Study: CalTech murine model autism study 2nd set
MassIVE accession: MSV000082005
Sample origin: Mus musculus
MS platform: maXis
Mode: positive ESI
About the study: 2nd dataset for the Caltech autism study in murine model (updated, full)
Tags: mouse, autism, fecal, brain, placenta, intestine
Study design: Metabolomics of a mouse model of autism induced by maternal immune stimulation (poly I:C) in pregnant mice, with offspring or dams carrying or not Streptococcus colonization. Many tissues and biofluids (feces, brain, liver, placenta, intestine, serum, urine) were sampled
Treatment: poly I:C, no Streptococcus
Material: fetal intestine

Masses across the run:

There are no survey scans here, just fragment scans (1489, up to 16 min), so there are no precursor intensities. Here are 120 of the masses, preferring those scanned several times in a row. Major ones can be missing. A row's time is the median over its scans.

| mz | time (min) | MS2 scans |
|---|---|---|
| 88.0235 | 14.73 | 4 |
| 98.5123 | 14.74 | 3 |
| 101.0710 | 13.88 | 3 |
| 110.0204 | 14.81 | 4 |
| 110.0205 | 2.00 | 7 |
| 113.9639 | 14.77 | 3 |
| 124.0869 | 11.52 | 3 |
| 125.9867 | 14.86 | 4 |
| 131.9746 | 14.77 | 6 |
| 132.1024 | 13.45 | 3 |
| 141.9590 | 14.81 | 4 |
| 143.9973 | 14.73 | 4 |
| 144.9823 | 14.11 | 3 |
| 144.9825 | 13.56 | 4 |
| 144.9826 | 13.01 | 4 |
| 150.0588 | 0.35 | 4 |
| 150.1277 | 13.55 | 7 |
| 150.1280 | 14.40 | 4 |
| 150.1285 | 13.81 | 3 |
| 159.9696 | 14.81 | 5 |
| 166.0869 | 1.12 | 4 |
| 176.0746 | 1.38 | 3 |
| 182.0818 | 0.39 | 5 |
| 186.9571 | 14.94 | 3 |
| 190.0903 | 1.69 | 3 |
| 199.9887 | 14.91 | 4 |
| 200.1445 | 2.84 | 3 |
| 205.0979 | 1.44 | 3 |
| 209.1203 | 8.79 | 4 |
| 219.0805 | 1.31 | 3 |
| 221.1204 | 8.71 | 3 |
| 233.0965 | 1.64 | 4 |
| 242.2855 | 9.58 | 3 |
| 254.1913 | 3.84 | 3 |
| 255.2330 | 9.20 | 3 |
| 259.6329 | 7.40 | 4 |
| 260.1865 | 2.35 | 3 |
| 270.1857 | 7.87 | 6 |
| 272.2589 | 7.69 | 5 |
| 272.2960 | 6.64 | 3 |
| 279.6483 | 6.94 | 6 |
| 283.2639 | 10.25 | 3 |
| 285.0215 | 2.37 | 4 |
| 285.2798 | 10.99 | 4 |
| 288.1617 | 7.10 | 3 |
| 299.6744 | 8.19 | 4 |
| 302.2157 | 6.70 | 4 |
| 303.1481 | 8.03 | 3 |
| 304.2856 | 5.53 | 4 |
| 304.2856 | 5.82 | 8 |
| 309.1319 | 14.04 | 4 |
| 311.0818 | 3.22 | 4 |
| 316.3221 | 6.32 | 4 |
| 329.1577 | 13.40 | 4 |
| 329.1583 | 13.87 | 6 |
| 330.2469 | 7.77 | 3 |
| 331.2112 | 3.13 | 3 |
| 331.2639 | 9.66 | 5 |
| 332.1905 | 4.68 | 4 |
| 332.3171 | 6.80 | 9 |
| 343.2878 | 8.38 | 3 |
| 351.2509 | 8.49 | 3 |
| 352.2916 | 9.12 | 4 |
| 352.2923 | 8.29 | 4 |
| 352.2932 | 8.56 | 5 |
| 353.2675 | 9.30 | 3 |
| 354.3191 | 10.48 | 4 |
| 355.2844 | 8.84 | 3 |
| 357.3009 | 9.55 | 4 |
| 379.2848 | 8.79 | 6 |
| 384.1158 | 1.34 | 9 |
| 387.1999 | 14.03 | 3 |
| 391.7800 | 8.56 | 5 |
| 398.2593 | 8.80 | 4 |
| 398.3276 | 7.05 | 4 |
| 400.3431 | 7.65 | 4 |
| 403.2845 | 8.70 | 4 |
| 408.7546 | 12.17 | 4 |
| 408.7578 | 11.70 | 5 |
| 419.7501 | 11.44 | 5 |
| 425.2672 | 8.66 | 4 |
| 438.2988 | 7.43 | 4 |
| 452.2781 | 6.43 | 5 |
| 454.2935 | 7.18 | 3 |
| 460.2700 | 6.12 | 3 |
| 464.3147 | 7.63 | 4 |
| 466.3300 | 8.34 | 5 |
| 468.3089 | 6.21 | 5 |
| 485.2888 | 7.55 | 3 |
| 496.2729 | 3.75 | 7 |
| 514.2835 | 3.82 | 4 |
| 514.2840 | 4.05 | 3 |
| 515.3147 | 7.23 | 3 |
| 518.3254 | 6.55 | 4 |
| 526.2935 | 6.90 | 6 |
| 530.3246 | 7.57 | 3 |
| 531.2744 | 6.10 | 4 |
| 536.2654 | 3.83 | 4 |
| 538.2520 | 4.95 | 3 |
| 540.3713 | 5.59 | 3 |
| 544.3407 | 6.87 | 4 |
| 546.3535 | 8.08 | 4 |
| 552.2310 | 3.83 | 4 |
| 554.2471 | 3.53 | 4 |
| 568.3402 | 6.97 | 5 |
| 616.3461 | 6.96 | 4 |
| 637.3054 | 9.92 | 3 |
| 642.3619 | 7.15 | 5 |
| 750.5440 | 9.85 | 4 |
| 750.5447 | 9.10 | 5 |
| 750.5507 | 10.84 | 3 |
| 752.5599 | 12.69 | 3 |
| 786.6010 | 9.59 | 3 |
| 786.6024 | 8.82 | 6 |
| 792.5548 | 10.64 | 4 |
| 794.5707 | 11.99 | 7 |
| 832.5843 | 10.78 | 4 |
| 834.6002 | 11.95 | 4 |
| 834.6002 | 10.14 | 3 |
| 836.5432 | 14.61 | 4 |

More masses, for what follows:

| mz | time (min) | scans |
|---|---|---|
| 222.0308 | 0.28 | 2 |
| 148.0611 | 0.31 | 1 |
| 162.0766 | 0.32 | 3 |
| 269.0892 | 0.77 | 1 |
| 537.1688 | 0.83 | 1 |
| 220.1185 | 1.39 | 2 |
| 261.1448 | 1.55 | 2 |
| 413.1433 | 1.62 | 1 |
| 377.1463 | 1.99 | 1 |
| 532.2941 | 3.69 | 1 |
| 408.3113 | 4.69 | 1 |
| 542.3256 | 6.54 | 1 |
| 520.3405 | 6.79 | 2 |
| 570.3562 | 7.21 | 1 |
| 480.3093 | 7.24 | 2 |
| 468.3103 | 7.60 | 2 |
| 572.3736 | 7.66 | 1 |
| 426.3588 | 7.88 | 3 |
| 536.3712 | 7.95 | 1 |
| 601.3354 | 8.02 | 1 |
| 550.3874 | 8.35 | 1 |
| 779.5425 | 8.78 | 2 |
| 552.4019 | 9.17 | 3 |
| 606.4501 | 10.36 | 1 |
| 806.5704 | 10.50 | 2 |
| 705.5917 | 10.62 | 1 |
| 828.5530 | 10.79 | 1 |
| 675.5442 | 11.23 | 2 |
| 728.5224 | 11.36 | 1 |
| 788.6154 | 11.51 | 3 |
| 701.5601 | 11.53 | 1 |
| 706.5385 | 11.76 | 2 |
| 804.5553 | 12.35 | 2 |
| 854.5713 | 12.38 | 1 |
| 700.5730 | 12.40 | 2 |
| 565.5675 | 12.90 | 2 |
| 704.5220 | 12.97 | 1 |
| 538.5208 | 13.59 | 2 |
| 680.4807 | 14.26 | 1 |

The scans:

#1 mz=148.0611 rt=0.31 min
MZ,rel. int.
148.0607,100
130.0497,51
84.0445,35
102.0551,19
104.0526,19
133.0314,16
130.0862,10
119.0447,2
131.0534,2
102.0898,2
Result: Mass differences fit H2O to 130.0497, CH2O2 to 102.0551, CH2O2 + H2O to 84.0445. Tentatively glutamic acid, NC(CCC(=O)O)C(=O)O (C5H9NO4, [M+H]+). This scan alone may not settle the call. Confidence 0.61.
Possible structures for C5H9NO4 [M+H]+ (probability):
- glutamic acid, NC(CCC(=O)O)C(=O)O 0.61
- something else 0.39

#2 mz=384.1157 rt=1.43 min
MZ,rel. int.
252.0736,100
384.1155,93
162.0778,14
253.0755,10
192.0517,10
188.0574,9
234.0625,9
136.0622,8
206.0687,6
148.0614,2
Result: Assigned ions: 252.0736 C9H10N5O4+, 188.0574 C8H6N5O+, 162.0778 C7H8N5+. C14H17N5O8, seen as [M+H]+. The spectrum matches S-N6-succinyladenosine, O=C(O)CC(Nc1ncnc2c1ncn2C1OC(CO)C(O)C1O)C(=O)O (MSI level 2). Stereochemistry is not determined.

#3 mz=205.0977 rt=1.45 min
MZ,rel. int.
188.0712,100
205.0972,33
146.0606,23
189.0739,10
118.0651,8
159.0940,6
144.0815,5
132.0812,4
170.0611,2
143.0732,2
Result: Losses: H3N (ammonia) to 188.0712. Tryptophan, C11H12N2O2, [M+H]+, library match (level 2). SMILES NC(Cc1c[nH]c2ccccc12)C(=O)O Ambiguous: O=C(O)CNCc1c[nH]c2ccccc12 fits too.

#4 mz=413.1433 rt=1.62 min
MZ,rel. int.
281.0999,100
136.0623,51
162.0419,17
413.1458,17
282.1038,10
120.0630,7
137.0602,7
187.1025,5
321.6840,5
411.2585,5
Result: Peaks explained: 281.0999 C10H13N6O4+, 162.0419 C6H4N5O+, 137.0602 C8H9O2+, 136.0623 C5H6N5+. [M+H]+ of C15H20N6O8; probably N6-Threonylcarbamoyladenosine, CC(O)C(NC(=O)Nc1ncnc2c1ncn2C1OC(CO)C(O)C1O)C(=O)O or a near isomer. Confidence 0.75.
Possible structures for C15H20N6O8 [M+H]+ (probability):
- N6-Threonylcarbamoyladenosine, CC(O)C(NC(=O)Nc1ncnc2c1ncn2C1OC(CO)C(O)C1O)C(=O)O 0.47
- CC(O)C(NC(=O)Nc1ncnc2c1ncn2C1(CO)OCC(O)C1O)C(=O)O 0.06
- CC(O)C(NC(=O)Nc1ncnc2c1ncn2C1(O)COC(CO)C1O)C(=O)O 0.03
- something else 0.44

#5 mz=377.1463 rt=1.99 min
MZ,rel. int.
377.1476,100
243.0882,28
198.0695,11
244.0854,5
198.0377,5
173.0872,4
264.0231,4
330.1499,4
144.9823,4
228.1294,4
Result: Tentatively Riboflavin, Cc1cc2nc3c(=O)[nH]c(=O)nc-3n(CC(O)C(O)C(O)CO)c2cc1C (C17H20N4O6, [M+H]+).

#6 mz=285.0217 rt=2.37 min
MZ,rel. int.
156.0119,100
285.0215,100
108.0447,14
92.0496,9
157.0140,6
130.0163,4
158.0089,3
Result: Assigned ions: 156.0119 C6H6NO2S+, 108.0447 C6H6NO+, 92.0496 C6H6N+. Putatively Sulfachloropyridazine (C10H9ClN4O2S, [M+H]+): c1cc(S(=O)(=O)Nc2ccc(Cl)nn2)ccc1N The isomer Sulfaclozine (Nc1ccc(S(=O)(=O)Nc2cncc(Cl)n2)cc1) fits about as well.

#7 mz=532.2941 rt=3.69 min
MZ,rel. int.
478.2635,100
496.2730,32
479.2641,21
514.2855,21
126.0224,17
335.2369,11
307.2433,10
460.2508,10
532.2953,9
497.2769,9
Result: Mass differences fit H2O to 514.2855, 2 H2O to 496.2730, 3 H2O to 478.2635. Fragment formulas: 514.2855 C26H44NO7S+, 496.2730 C26H42NO6S+, 478.2635 C26H40NO5S+. Tentatively CC(CC(O)C(=O)NCCS(=O)(=O)O)C1CCC2C3C(O)CC4CC(O)CCC4(C)C3CC(O)C12C or a related isomer (C26H45NO8S, [M+H]+). Confidence 0.51. Likely class: Steroids and steroid derivatives.
Possible structures for C26H45NO8S [M+H]+ (probability):
- CC(CC(O)C(=O)NCCS(=O)(=O)O)C1CCC2C3C(O)CC4CC(O)CCC4(C)C3CC(O)C12C 0.16
- CC(CC(O)C(=O)NCCS(=O)(=O)O)C1CC(O)C2C3C(O)CC4CC(O)CCC4(C)C3CCC12C 0.03
- something else 0.81

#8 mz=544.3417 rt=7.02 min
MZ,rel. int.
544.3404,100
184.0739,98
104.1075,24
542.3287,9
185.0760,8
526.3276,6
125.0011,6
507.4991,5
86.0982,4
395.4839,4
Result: Assigned product ions: 184.0739 C5H15NO4P+, 125.0011 C2H6O4P+, 104.1075 C5H14NO+. lysophosphatidylcholine; LPC 20:4; C28H50NO7P; [M+H]+.

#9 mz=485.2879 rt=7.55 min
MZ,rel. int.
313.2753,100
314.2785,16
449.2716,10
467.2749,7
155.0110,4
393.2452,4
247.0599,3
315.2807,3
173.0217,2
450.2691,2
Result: Peaks explained: 313.2753 C19H37O3+, 173.0217 C3H10O6P+, 155.0110 C3H8O5P+. Lipid LPG 16:0 (C22H45O9P, [M+H]+), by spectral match.

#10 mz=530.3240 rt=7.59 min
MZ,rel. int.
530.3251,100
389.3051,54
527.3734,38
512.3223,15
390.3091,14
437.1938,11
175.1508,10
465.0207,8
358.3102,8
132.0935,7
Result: Fragment formulas: 389.3051 C25H41O3+, 358.3102 C24H40NO+. LPE 22:4, C27H48NO7P, [M+H]+; lysophosphatidylethanolamine by its class-specific fragments.

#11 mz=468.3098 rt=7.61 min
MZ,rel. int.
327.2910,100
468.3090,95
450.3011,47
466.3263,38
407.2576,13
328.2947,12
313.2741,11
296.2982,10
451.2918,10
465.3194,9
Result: Peaks explained: 407.2576 C20H40O6P+, 327.2910 C20H39O3+, 313.2741 C19H37O3+. LPE 17:0, C22H46NO7P, [M+H]+; lysophosphatidylethanolamine by its class-specific fragments. Branching and the place of the chain on the backbone are not determined.

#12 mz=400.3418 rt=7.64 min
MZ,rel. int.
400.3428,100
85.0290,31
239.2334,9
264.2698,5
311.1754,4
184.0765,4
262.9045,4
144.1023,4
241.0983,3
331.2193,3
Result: Assigned product ions: 264.2698 C18H34N+, 144.1023 C7H14NO2+, 85.0290 C4H5O2+. Fragments are those of a acylcarnitine. Mass fits CAR 16:0, C23H45NO4, as [M+H]+.

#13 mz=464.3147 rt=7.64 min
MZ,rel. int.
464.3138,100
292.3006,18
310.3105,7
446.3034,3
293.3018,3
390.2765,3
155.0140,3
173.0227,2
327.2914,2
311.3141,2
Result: Losses: H2O (water) to 446.3034. Tentative: LPE O-18:2 (C23H46NO6P, [M+H]+).

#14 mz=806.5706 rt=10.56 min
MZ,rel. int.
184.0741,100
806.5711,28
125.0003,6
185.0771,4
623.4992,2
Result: Assigned product ions: 184.0741 C5H15NO4P+, 125.0003 C2H6O4P+. phosphatidylcholine; PC 38:6; C46H80NO8P; [M+H]+. Sum composition; the individual chains are not resolved.

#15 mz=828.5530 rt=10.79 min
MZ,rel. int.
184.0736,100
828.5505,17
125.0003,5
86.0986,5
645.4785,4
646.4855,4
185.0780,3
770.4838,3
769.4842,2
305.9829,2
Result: Fragment formulas: 184.0736 C5H15NO4P+, 125.0003 C2H6O4P+. Likely the lipid PC 40:9 (C48H78NO8P, [M+H]+). Confidence 0.85.

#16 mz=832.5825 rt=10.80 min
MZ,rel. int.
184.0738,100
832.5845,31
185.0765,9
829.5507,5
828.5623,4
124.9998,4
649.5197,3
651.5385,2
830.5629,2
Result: [M+H]+ of PC 40:7, C48H82NO8P (rule-based lipid annotation). Sum composition; the individual chains are not resolved.

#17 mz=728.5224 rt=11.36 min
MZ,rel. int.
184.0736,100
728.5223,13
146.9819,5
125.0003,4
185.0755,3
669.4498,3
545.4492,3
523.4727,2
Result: Assigned ions: 184.0736 C5H15NO4P+, 125.0003 C2H6O4P+. Lipid PC 32:3 (C40H74NO8P, [M+H]+); chains and positions are not fixed. Confidence 0.96.

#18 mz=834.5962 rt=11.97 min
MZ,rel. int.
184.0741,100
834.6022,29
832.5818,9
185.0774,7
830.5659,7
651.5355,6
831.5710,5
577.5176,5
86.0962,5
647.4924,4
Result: Fragments: 184.0741 C5H15NO4P+, 86.0962 C5H12N+. Lipid PC 40:6 (C48H84NO8P, [M+H]+); chains and positions are not fixed. Confidence 0.92.

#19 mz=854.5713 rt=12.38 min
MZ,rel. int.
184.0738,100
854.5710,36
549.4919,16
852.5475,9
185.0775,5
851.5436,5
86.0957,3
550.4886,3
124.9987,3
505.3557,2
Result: Fragments are those of a phosphatidylcholine. Mass fits PC 42:10, C50H80NO8P, as [M+H]+.

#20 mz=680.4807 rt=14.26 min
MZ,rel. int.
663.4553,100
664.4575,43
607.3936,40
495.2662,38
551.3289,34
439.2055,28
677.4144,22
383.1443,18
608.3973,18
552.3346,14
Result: Mass differences fit NH3 to 663.4553. Assigned product ions: 663.4553 C42H64O4P+, 607.3936 C38H56O4P+, 495.2662 C30H40O4P+. [M+NH4]+ of C42H63O4P; probably Tris(2,4-di-tert-butylphenyl)phosphate, CC(C)(C)c1ccc(OP(=O)(Oc2ccc(C(C)(C)C)cc2C(C)(C)C)Oc2ccc(C(C)(C)C)cc2C(C)(C)C)c(C(C)(C)C)c1 or a near isomer. Confidence 0.83.
Possible structures for C42H63O4P [M+NH4]+ (probability):
- Tris(2,4-di-tert-butylphenyl)phosphate, CC(C)(C)c1ccc(OP(=O)(Oc2ccc(C(C)(C)C)cc2C(C)(C)C)Oc2ccc(C(C)(C)C)cc2C(C)(C)C)c(C(C)(C)C)c1 0.39
- something else 0.61

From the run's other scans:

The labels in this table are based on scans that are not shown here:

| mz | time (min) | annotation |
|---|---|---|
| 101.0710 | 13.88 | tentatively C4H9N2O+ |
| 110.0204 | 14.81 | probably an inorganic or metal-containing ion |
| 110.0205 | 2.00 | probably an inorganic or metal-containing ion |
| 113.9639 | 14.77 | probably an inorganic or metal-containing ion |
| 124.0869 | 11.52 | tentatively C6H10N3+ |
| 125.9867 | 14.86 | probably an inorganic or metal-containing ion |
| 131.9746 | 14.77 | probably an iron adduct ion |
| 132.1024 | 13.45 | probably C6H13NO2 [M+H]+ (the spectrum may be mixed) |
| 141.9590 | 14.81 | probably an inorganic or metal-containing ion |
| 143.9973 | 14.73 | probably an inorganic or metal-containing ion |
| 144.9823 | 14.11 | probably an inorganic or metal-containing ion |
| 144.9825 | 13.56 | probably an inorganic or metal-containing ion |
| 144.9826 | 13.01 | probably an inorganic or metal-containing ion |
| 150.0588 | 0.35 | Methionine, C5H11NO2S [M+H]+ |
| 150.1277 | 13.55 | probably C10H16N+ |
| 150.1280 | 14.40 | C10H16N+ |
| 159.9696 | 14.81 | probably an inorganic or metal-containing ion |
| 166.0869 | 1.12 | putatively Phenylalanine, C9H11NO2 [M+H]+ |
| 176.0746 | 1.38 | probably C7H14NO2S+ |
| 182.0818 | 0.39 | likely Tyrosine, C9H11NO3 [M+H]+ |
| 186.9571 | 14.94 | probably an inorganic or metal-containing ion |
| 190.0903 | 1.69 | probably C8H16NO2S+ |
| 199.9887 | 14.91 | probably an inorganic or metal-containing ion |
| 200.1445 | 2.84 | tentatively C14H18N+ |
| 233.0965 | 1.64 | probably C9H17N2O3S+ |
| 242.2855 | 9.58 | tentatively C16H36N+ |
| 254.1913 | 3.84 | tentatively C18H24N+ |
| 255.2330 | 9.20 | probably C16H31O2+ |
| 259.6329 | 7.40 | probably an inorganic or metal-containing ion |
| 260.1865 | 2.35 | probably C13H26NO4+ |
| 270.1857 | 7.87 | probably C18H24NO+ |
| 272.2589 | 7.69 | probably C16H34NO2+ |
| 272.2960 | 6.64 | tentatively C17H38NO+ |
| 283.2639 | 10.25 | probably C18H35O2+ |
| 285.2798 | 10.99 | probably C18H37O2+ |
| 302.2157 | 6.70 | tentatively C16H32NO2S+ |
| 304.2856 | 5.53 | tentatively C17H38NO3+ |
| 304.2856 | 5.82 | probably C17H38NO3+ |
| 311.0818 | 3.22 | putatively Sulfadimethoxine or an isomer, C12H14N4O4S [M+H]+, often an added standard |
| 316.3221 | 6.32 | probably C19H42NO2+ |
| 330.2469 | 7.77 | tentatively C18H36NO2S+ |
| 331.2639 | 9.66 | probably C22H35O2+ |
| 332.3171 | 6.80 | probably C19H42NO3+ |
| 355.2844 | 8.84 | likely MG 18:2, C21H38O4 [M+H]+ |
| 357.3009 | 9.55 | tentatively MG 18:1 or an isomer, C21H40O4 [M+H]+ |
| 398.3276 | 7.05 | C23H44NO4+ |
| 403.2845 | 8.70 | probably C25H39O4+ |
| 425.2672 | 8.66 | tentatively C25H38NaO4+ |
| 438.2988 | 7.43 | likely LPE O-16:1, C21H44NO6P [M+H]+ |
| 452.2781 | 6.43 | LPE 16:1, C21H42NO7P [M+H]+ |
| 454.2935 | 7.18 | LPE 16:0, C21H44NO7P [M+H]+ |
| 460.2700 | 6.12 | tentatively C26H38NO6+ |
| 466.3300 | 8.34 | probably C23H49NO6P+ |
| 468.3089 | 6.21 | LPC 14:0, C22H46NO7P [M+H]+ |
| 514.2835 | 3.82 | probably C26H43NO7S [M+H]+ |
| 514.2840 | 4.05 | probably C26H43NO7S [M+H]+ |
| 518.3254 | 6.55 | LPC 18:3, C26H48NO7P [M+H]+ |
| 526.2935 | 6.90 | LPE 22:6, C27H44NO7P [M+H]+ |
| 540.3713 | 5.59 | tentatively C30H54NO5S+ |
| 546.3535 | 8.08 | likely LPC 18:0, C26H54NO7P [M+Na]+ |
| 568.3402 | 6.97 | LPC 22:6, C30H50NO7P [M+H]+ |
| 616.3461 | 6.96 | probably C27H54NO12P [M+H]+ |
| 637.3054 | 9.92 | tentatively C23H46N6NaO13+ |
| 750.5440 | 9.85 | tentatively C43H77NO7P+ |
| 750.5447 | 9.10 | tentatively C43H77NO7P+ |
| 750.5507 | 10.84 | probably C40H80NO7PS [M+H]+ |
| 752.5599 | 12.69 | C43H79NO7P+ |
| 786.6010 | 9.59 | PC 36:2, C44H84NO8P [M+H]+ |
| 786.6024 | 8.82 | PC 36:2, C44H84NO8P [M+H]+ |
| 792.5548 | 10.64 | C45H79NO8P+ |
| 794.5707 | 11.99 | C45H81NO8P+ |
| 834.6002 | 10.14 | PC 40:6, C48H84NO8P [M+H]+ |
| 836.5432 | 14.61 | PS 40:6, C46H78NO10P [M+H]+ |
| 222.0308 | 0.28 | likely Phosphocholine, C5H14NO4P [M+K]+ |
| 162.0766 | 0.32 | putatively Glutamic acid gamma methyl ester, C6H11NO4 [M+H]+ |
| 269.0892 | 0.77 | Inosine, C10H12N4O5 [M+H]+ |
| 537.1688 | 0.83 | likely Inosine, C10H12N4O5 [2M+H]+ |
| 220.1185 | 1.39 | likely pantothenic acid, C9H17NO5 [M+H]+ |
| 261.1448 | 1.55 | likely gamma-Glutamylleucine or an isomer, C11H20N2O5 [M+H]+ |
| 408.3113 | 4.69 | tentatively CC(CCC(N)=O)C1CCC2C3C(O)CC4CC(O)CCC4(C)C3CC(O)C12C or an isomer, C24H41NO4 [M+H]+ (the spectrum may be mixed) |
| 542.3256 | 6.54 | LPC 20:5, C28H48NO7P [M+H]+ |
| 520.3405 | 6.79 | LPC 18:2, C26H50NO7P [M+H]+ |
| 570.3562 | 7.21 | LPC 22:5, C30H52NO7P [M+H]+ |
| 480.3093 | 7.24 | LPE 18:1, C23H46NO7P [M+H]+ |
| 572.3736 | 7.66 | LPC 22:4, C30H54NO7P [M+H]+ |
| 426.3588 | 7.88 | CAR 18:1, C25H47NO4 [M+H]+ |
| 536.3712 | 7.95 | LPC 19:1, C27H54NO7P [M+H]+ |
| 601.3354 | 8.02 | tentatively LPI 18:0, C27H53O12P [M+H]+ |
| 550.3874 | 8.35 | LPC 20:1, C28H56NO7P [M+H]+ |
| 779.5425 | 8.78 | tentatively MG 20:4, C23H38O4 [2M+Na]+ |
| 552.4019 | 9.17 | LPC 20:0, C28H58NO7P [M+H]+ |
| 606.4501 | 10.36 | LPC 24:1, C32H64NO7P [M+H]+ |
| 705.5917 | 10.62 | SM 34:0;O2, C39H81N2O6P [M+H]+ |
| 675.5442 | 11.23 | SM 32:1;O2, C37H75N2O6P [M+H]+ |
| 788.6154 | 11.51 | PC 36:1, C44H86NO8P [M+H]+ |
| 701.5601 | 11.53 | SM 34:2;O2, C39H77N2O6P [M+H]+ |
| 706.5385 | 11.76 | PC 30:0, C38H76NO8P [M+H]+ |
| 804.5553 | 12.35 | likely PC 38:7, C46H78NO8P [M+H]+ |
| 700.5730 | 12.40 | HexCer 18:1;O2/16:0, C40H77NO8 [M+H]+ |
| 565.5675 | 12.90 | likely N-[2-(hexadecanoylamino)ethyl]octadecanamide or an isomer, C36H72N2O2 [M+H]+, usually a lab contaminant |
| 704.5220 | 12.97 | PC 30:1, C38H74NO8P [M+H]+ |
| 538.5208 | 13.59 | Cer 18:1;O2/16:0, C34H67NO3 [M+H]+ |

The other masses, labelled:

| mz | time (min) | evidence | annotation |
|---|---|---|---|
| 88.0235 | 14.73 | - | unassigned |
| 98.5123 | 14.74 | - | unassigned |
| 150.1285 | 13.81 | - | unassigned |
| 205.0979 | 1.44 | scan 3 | putatively Tryptophan or an isomer, C11H12N2O2 [M+H]+ |
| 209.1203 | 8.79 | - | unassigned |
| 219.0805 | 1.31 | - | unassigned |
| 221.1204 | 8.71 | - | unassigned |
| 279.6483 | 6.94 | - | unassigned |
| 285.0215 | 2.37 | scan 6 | putatively Sulfachloropyridazine or an isomer, C10H9ClN4O2S [M+H]+, often an added standard |
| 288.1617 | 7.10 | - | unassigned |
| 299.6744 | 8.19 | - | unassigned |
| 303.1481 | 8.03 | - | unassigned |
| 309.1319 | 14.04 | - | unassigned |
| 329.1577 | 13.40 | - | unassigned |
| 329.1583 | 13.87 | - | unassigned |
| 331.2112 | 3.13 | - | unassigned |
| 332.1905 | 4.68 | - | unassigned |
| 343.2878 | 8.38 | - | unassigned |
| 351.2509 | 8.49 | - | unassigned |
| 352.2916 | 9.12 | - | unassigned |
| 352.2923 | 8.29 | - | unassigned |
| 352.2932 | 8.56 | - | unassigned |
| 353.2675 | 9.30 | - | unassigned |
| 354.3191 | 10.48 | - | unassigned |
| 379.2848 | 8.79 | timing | probably [M+H]+ of the molecule that gives 779.5425 (tentatively MG 20:4) |
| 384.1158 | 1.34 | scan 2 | putatively S-N6-succinyladenosine, C14H17N5O8 [M+H]+ |
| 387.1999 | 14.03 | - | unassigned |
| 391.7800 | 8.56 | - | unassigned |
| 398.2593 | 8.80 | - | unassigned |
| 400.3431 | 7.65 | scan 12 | CAR 16:0, C23H45NO4 [M+H]+ |
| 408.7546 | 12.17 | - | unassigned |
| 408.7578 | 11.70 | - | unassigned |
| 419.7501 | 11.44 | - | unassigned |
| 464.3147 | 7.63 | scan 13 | tentatively LPE O-18:2 or an isomer, C23H46NO6P [M+H]+ |
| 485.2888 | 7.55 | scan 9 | putatively LPG 16:0, C22H45O9P [M+H]+ |
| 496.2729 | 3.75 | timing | probably [M+H-2H2O]+ of the molecule that gives 532.2941 (C26H45NO8S) |
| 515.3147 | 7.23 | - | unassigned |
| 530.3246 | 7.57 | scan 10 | LPE 22:4, C27H48NO7P [M+H]+ |
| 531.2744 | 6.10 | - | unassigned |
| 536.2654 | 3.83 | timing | probably [M+Na]+ of the molecule that gives 514.2835 (C26H43NO7S) |
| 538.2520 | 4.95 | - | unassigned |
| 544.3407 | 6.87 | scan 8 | LPC 20:4, C28H50NO7P [M+H]+ |
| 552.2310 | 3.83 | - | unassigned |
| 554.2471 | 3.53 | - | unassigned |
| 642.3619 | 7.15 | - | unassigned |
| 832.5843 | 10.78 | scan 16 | PC 40:7, C48H82NO8P [M+H]+ |
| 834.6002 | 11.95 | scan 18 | PC 40:6, C48H84NO8P [M+H]+ |
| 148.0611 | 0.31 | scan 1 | tentatively glutamic acid, C5H9NO4 [M+H]+ |
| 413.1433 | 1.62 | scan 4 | likely N6-Threonylcarbamoyladenosine or an isomer, C15H20N6O8 [M+H]+ |
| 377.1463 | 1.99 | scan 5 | tentatively Riboflavin, C17H20N4O6 [M+H]+ |
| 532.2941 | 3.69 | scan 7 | tentatively CC(CC(O)C(=O)NCCS(=O)(=O)O)C1CCC2C3C(O)CC4CC(O)CCC4(C)C3CC(O)C12C or an isomer, C26H45NO8S [M+H]+ |
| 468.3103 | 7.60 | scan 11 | LPE 17:0, C22H46NO7P [M+H]+ |
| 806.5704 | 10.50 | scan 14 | PC 38:6, C46H80NO8P [M+H]+ |
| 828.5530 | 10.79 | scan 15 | likely PC 40:9, C48H78NO8P [M+H]+ |
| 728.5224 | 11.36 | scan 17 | PC 32:3, C40H74NO8P [M+H]+ |
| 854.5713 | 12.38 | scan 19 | PC 42:10, C50H80NO8P [M+H]+ |
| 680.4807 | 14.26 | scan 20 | likely Tris(2,4-di-tert-butylphenyl)phosphate or an isomer, C42H63O4P [M+NH4]+, usually a lab contaminant |

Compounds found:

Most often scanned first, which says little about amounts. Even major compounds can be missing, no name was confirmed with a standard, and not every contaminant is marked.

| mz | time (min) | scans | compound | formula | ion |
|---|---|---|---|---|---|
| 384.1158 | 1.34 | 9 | putatively S-N6-succinyladenosine | C14H17N5O8 | [M+H]+ |
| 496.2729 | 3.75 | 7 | tentatively CC(CC(O)C(=O)NCCS(=O)(=O)O)C1CCC2C3C(O)CC4CC(O)CCC4(C)C3CC(O)C12C or an isomer | C26H45NO8S | probably [M+H-2H2O]+ |
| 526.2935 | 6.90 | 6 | LPE 22:6 | C27H44NO7P | [M+H]+ |
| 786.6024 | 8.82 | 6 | PC 36:2 | C44H84NO8P | [M+H]+ |
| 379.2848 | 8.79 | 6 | tentatively MG 20:4 | C23H38O4 | probably [M+H]+ |
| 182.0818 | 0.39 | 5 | likely Tyrosine | C9H11NO3 | [M+H]+ |
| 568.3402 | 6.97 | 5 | LPC 22:6 | C30H50NO7P | [M+H]+ |
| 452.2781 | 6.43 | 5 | LPE 16:1 | C21H42NO7P | [M+H]+ |
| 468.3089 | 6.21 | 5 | LPC 14:0 | C22H46NO7P | [M+H]+ |
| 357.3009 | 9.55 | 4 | tentatively MG 18:1 or an isomer | C21H40O4 | [M+H]+ |
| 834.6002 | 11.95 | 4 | PC 40:6 | C48H84NO8P | [M+H]+ |
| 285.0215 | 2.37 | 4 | putatively Sulfachloropyridazine or an isomer, often an added standard | C10H9ClN4O2S | [M+H]+ |
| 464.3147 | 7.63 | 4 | tentatively LPE O-18:2 or an isomer | C23H46NO6P | [M+H]+ |
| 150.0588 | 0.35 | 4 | Methionine | C5H11NO2S | [M+H]+ |
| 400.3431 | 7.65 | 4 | CAR 16:0 | C23H45NO4 | [M+H]+ |
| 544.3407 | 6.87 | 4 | LPC 20:4 | C28H50NO7P | [M+H]+ |
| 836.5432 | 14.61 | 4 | PS 40:6 | C46H78NO10P | [M+H]+ |
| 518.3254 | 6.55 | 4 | LPC 18:3 | C26H48NO7P | [M+H]+ |
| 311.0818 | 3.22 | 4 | putatively Sulfadimethoxine or an isomer, often an added standard | C12H14N4O4S | [M+H]+ |
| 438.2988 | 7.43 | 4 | likely LPE O-16:1 | C21H44NO6P | [M+H]+ |
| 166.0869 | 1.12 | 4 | putatively Phenylalanine | C9H11NO2 | [M+H]+ |
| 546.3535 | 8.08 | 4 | likely LPC 18:0 | C26H54NO7P | [M+Na]+ |
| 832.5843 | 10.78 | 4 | PC 40:7 | C48H82NO8P | [M+H]+ |
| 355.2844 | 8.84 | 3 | likely MG 18:2 | C21H38O4 | [M+H]+ |
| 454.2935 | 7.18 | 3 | LPE 16:0 | C21H44NO7P | [M+H]+ |
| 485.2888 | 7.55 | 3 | putatively LPG 16:0 | C22H45O9P | [M+H]+ |
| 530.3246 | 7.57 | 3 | LPE 22:4 | C27H48NO7P | [M+H]+ |
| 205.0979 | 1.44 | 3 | putatively Tryptophan or an isomer | C11H12N2O2 | [M+H]+ |
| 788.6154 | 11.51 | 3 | PC 36:1 | C44H86NO8P | [M+H]+ |
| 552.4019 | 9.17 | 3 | LPC 20:0 | C28H58NO7P | [M+H]+ |
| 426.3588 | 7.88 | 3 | CAR 18:1 | C25H47NO4 | [M+H]+ |
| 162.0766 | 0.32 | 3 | putatively Glutamic acid gamma methyl ester | C6H11NO4 | [M+H]+ |
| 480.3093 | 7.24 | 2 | LPE 18:1 | C23H46NO7P | [M+H]+ |
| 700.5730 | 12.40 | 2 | HexCer 18:1;O2/16:0 | C40H77NO8 | [M+H]+ |
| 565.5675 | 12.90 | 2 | likely N-[2-(hexadecanoylamino)ethyl]octadecanamide or an isomer, usually a lab contaminant | C36H72N2O2 | [M+H]+ |
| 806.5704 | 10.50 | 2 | PC 38:6 | C46H80NO8P | [M+H]+ |
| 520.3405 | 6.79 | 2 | LPC 18:2 | C26H50NO7P | [M+H]+ |
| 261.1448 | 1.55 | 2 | likely gamma-Glutamylleucine or an isomer | C11H20N2O5 | [M+H]+ |
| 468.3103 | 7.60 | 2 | LPE 17:0 | C22H46NO7P | [M+H]+ |
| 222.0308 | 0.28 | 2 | likely Phosphocholine | C5H14NO4P | [M+K]+ |
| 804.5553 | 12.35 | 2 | likely PC 38:7 | C46H78NO8P | [M+H]+ |
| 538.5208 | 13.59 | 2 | Cer 18:1;O2/16:0 | C34H67NO3 | [M+H]+ |
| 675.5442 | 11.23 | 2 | SM 32:1;O2 | C37H75N2O6P | [M+H]+ |
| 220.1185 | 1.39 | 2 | likely pantothenic acid | C9H17NO5 | [M+H]+ |
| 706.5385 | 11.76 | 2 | PC 30:0 | C38H76NO8P | [M+H]+ |
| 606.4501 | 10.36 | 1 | LPC 24:1 | C32H64NO7P | [M+H]+ |
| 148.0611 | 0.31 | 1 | tentatively glutamic acid | C5H9NO4 | [M+H]+ |
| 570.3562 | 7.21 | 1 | LPC 22:5 | C30H52NO7P | [M+H]+ |
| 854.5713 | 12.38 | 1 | PC 42:10 | C50H80NO8P | [M+H]+ |
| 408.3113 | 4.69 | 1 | tentatively CC(CCC(N)=O)C1CCC2C3C(O)CC4CC(O)CCC4(C)C3CC(O)C12C or an isomer (the spectrum may be mixed) | C24H41NO4 | [M+H]+ |
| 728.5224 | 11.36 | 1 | PC 32:3 | C40H74NO8P | [M+H]+ |
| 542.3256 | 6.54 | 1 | LPC 20:5 | C28H48NO7P | [M+H]+ |
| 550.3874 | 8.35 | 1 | LPC 20:1 | C28H56NO7P | [M+H]+ |
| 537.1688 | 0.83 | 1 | likely Inosine | C10H12N4O5 | [2M+H]+ |
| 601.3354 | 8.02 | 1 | tentatively LPI 18:0 | C27H53O12P | [M+H]+ |
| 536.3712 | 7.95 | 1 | LPC 19:1 | C27H54NO7P | [M+H]+ |
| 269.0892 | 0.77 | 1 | Inosine | C10H12N4O5 | [M+H]+ |
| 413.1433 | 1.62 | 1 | likely N6-Threonylcarbamoyladenosine or an isomer | C15H20N6O8 | [M+H]+ |
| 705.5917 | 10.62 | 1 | SM 34:0;O2 | C39H81N2O6P | [M+H]+ |
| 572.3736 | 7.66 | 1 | LPC 22:4 | C30H54NO7P | [M+H]+ |
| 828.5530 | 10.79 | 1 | likely PC 40:9 | C48H78NO8P | [M+H]+ |
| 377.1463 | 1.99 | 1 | tentatively Riboflavin | C17H20N4O6 | [M+H]+ |
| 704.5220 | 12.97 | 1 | PC 30:1 | C38H74NO8P | [M+H]+ |
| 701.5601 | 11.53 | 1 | SM 34:2;O2 | C39H77N2O6P | [M+H]+ |
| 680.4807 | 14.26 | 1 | likely Tris(2,4-di-tert-butylphenyl)phosphate or an isomer, usually a lab contaminant | C42H63O4P | [M+NH4]+ |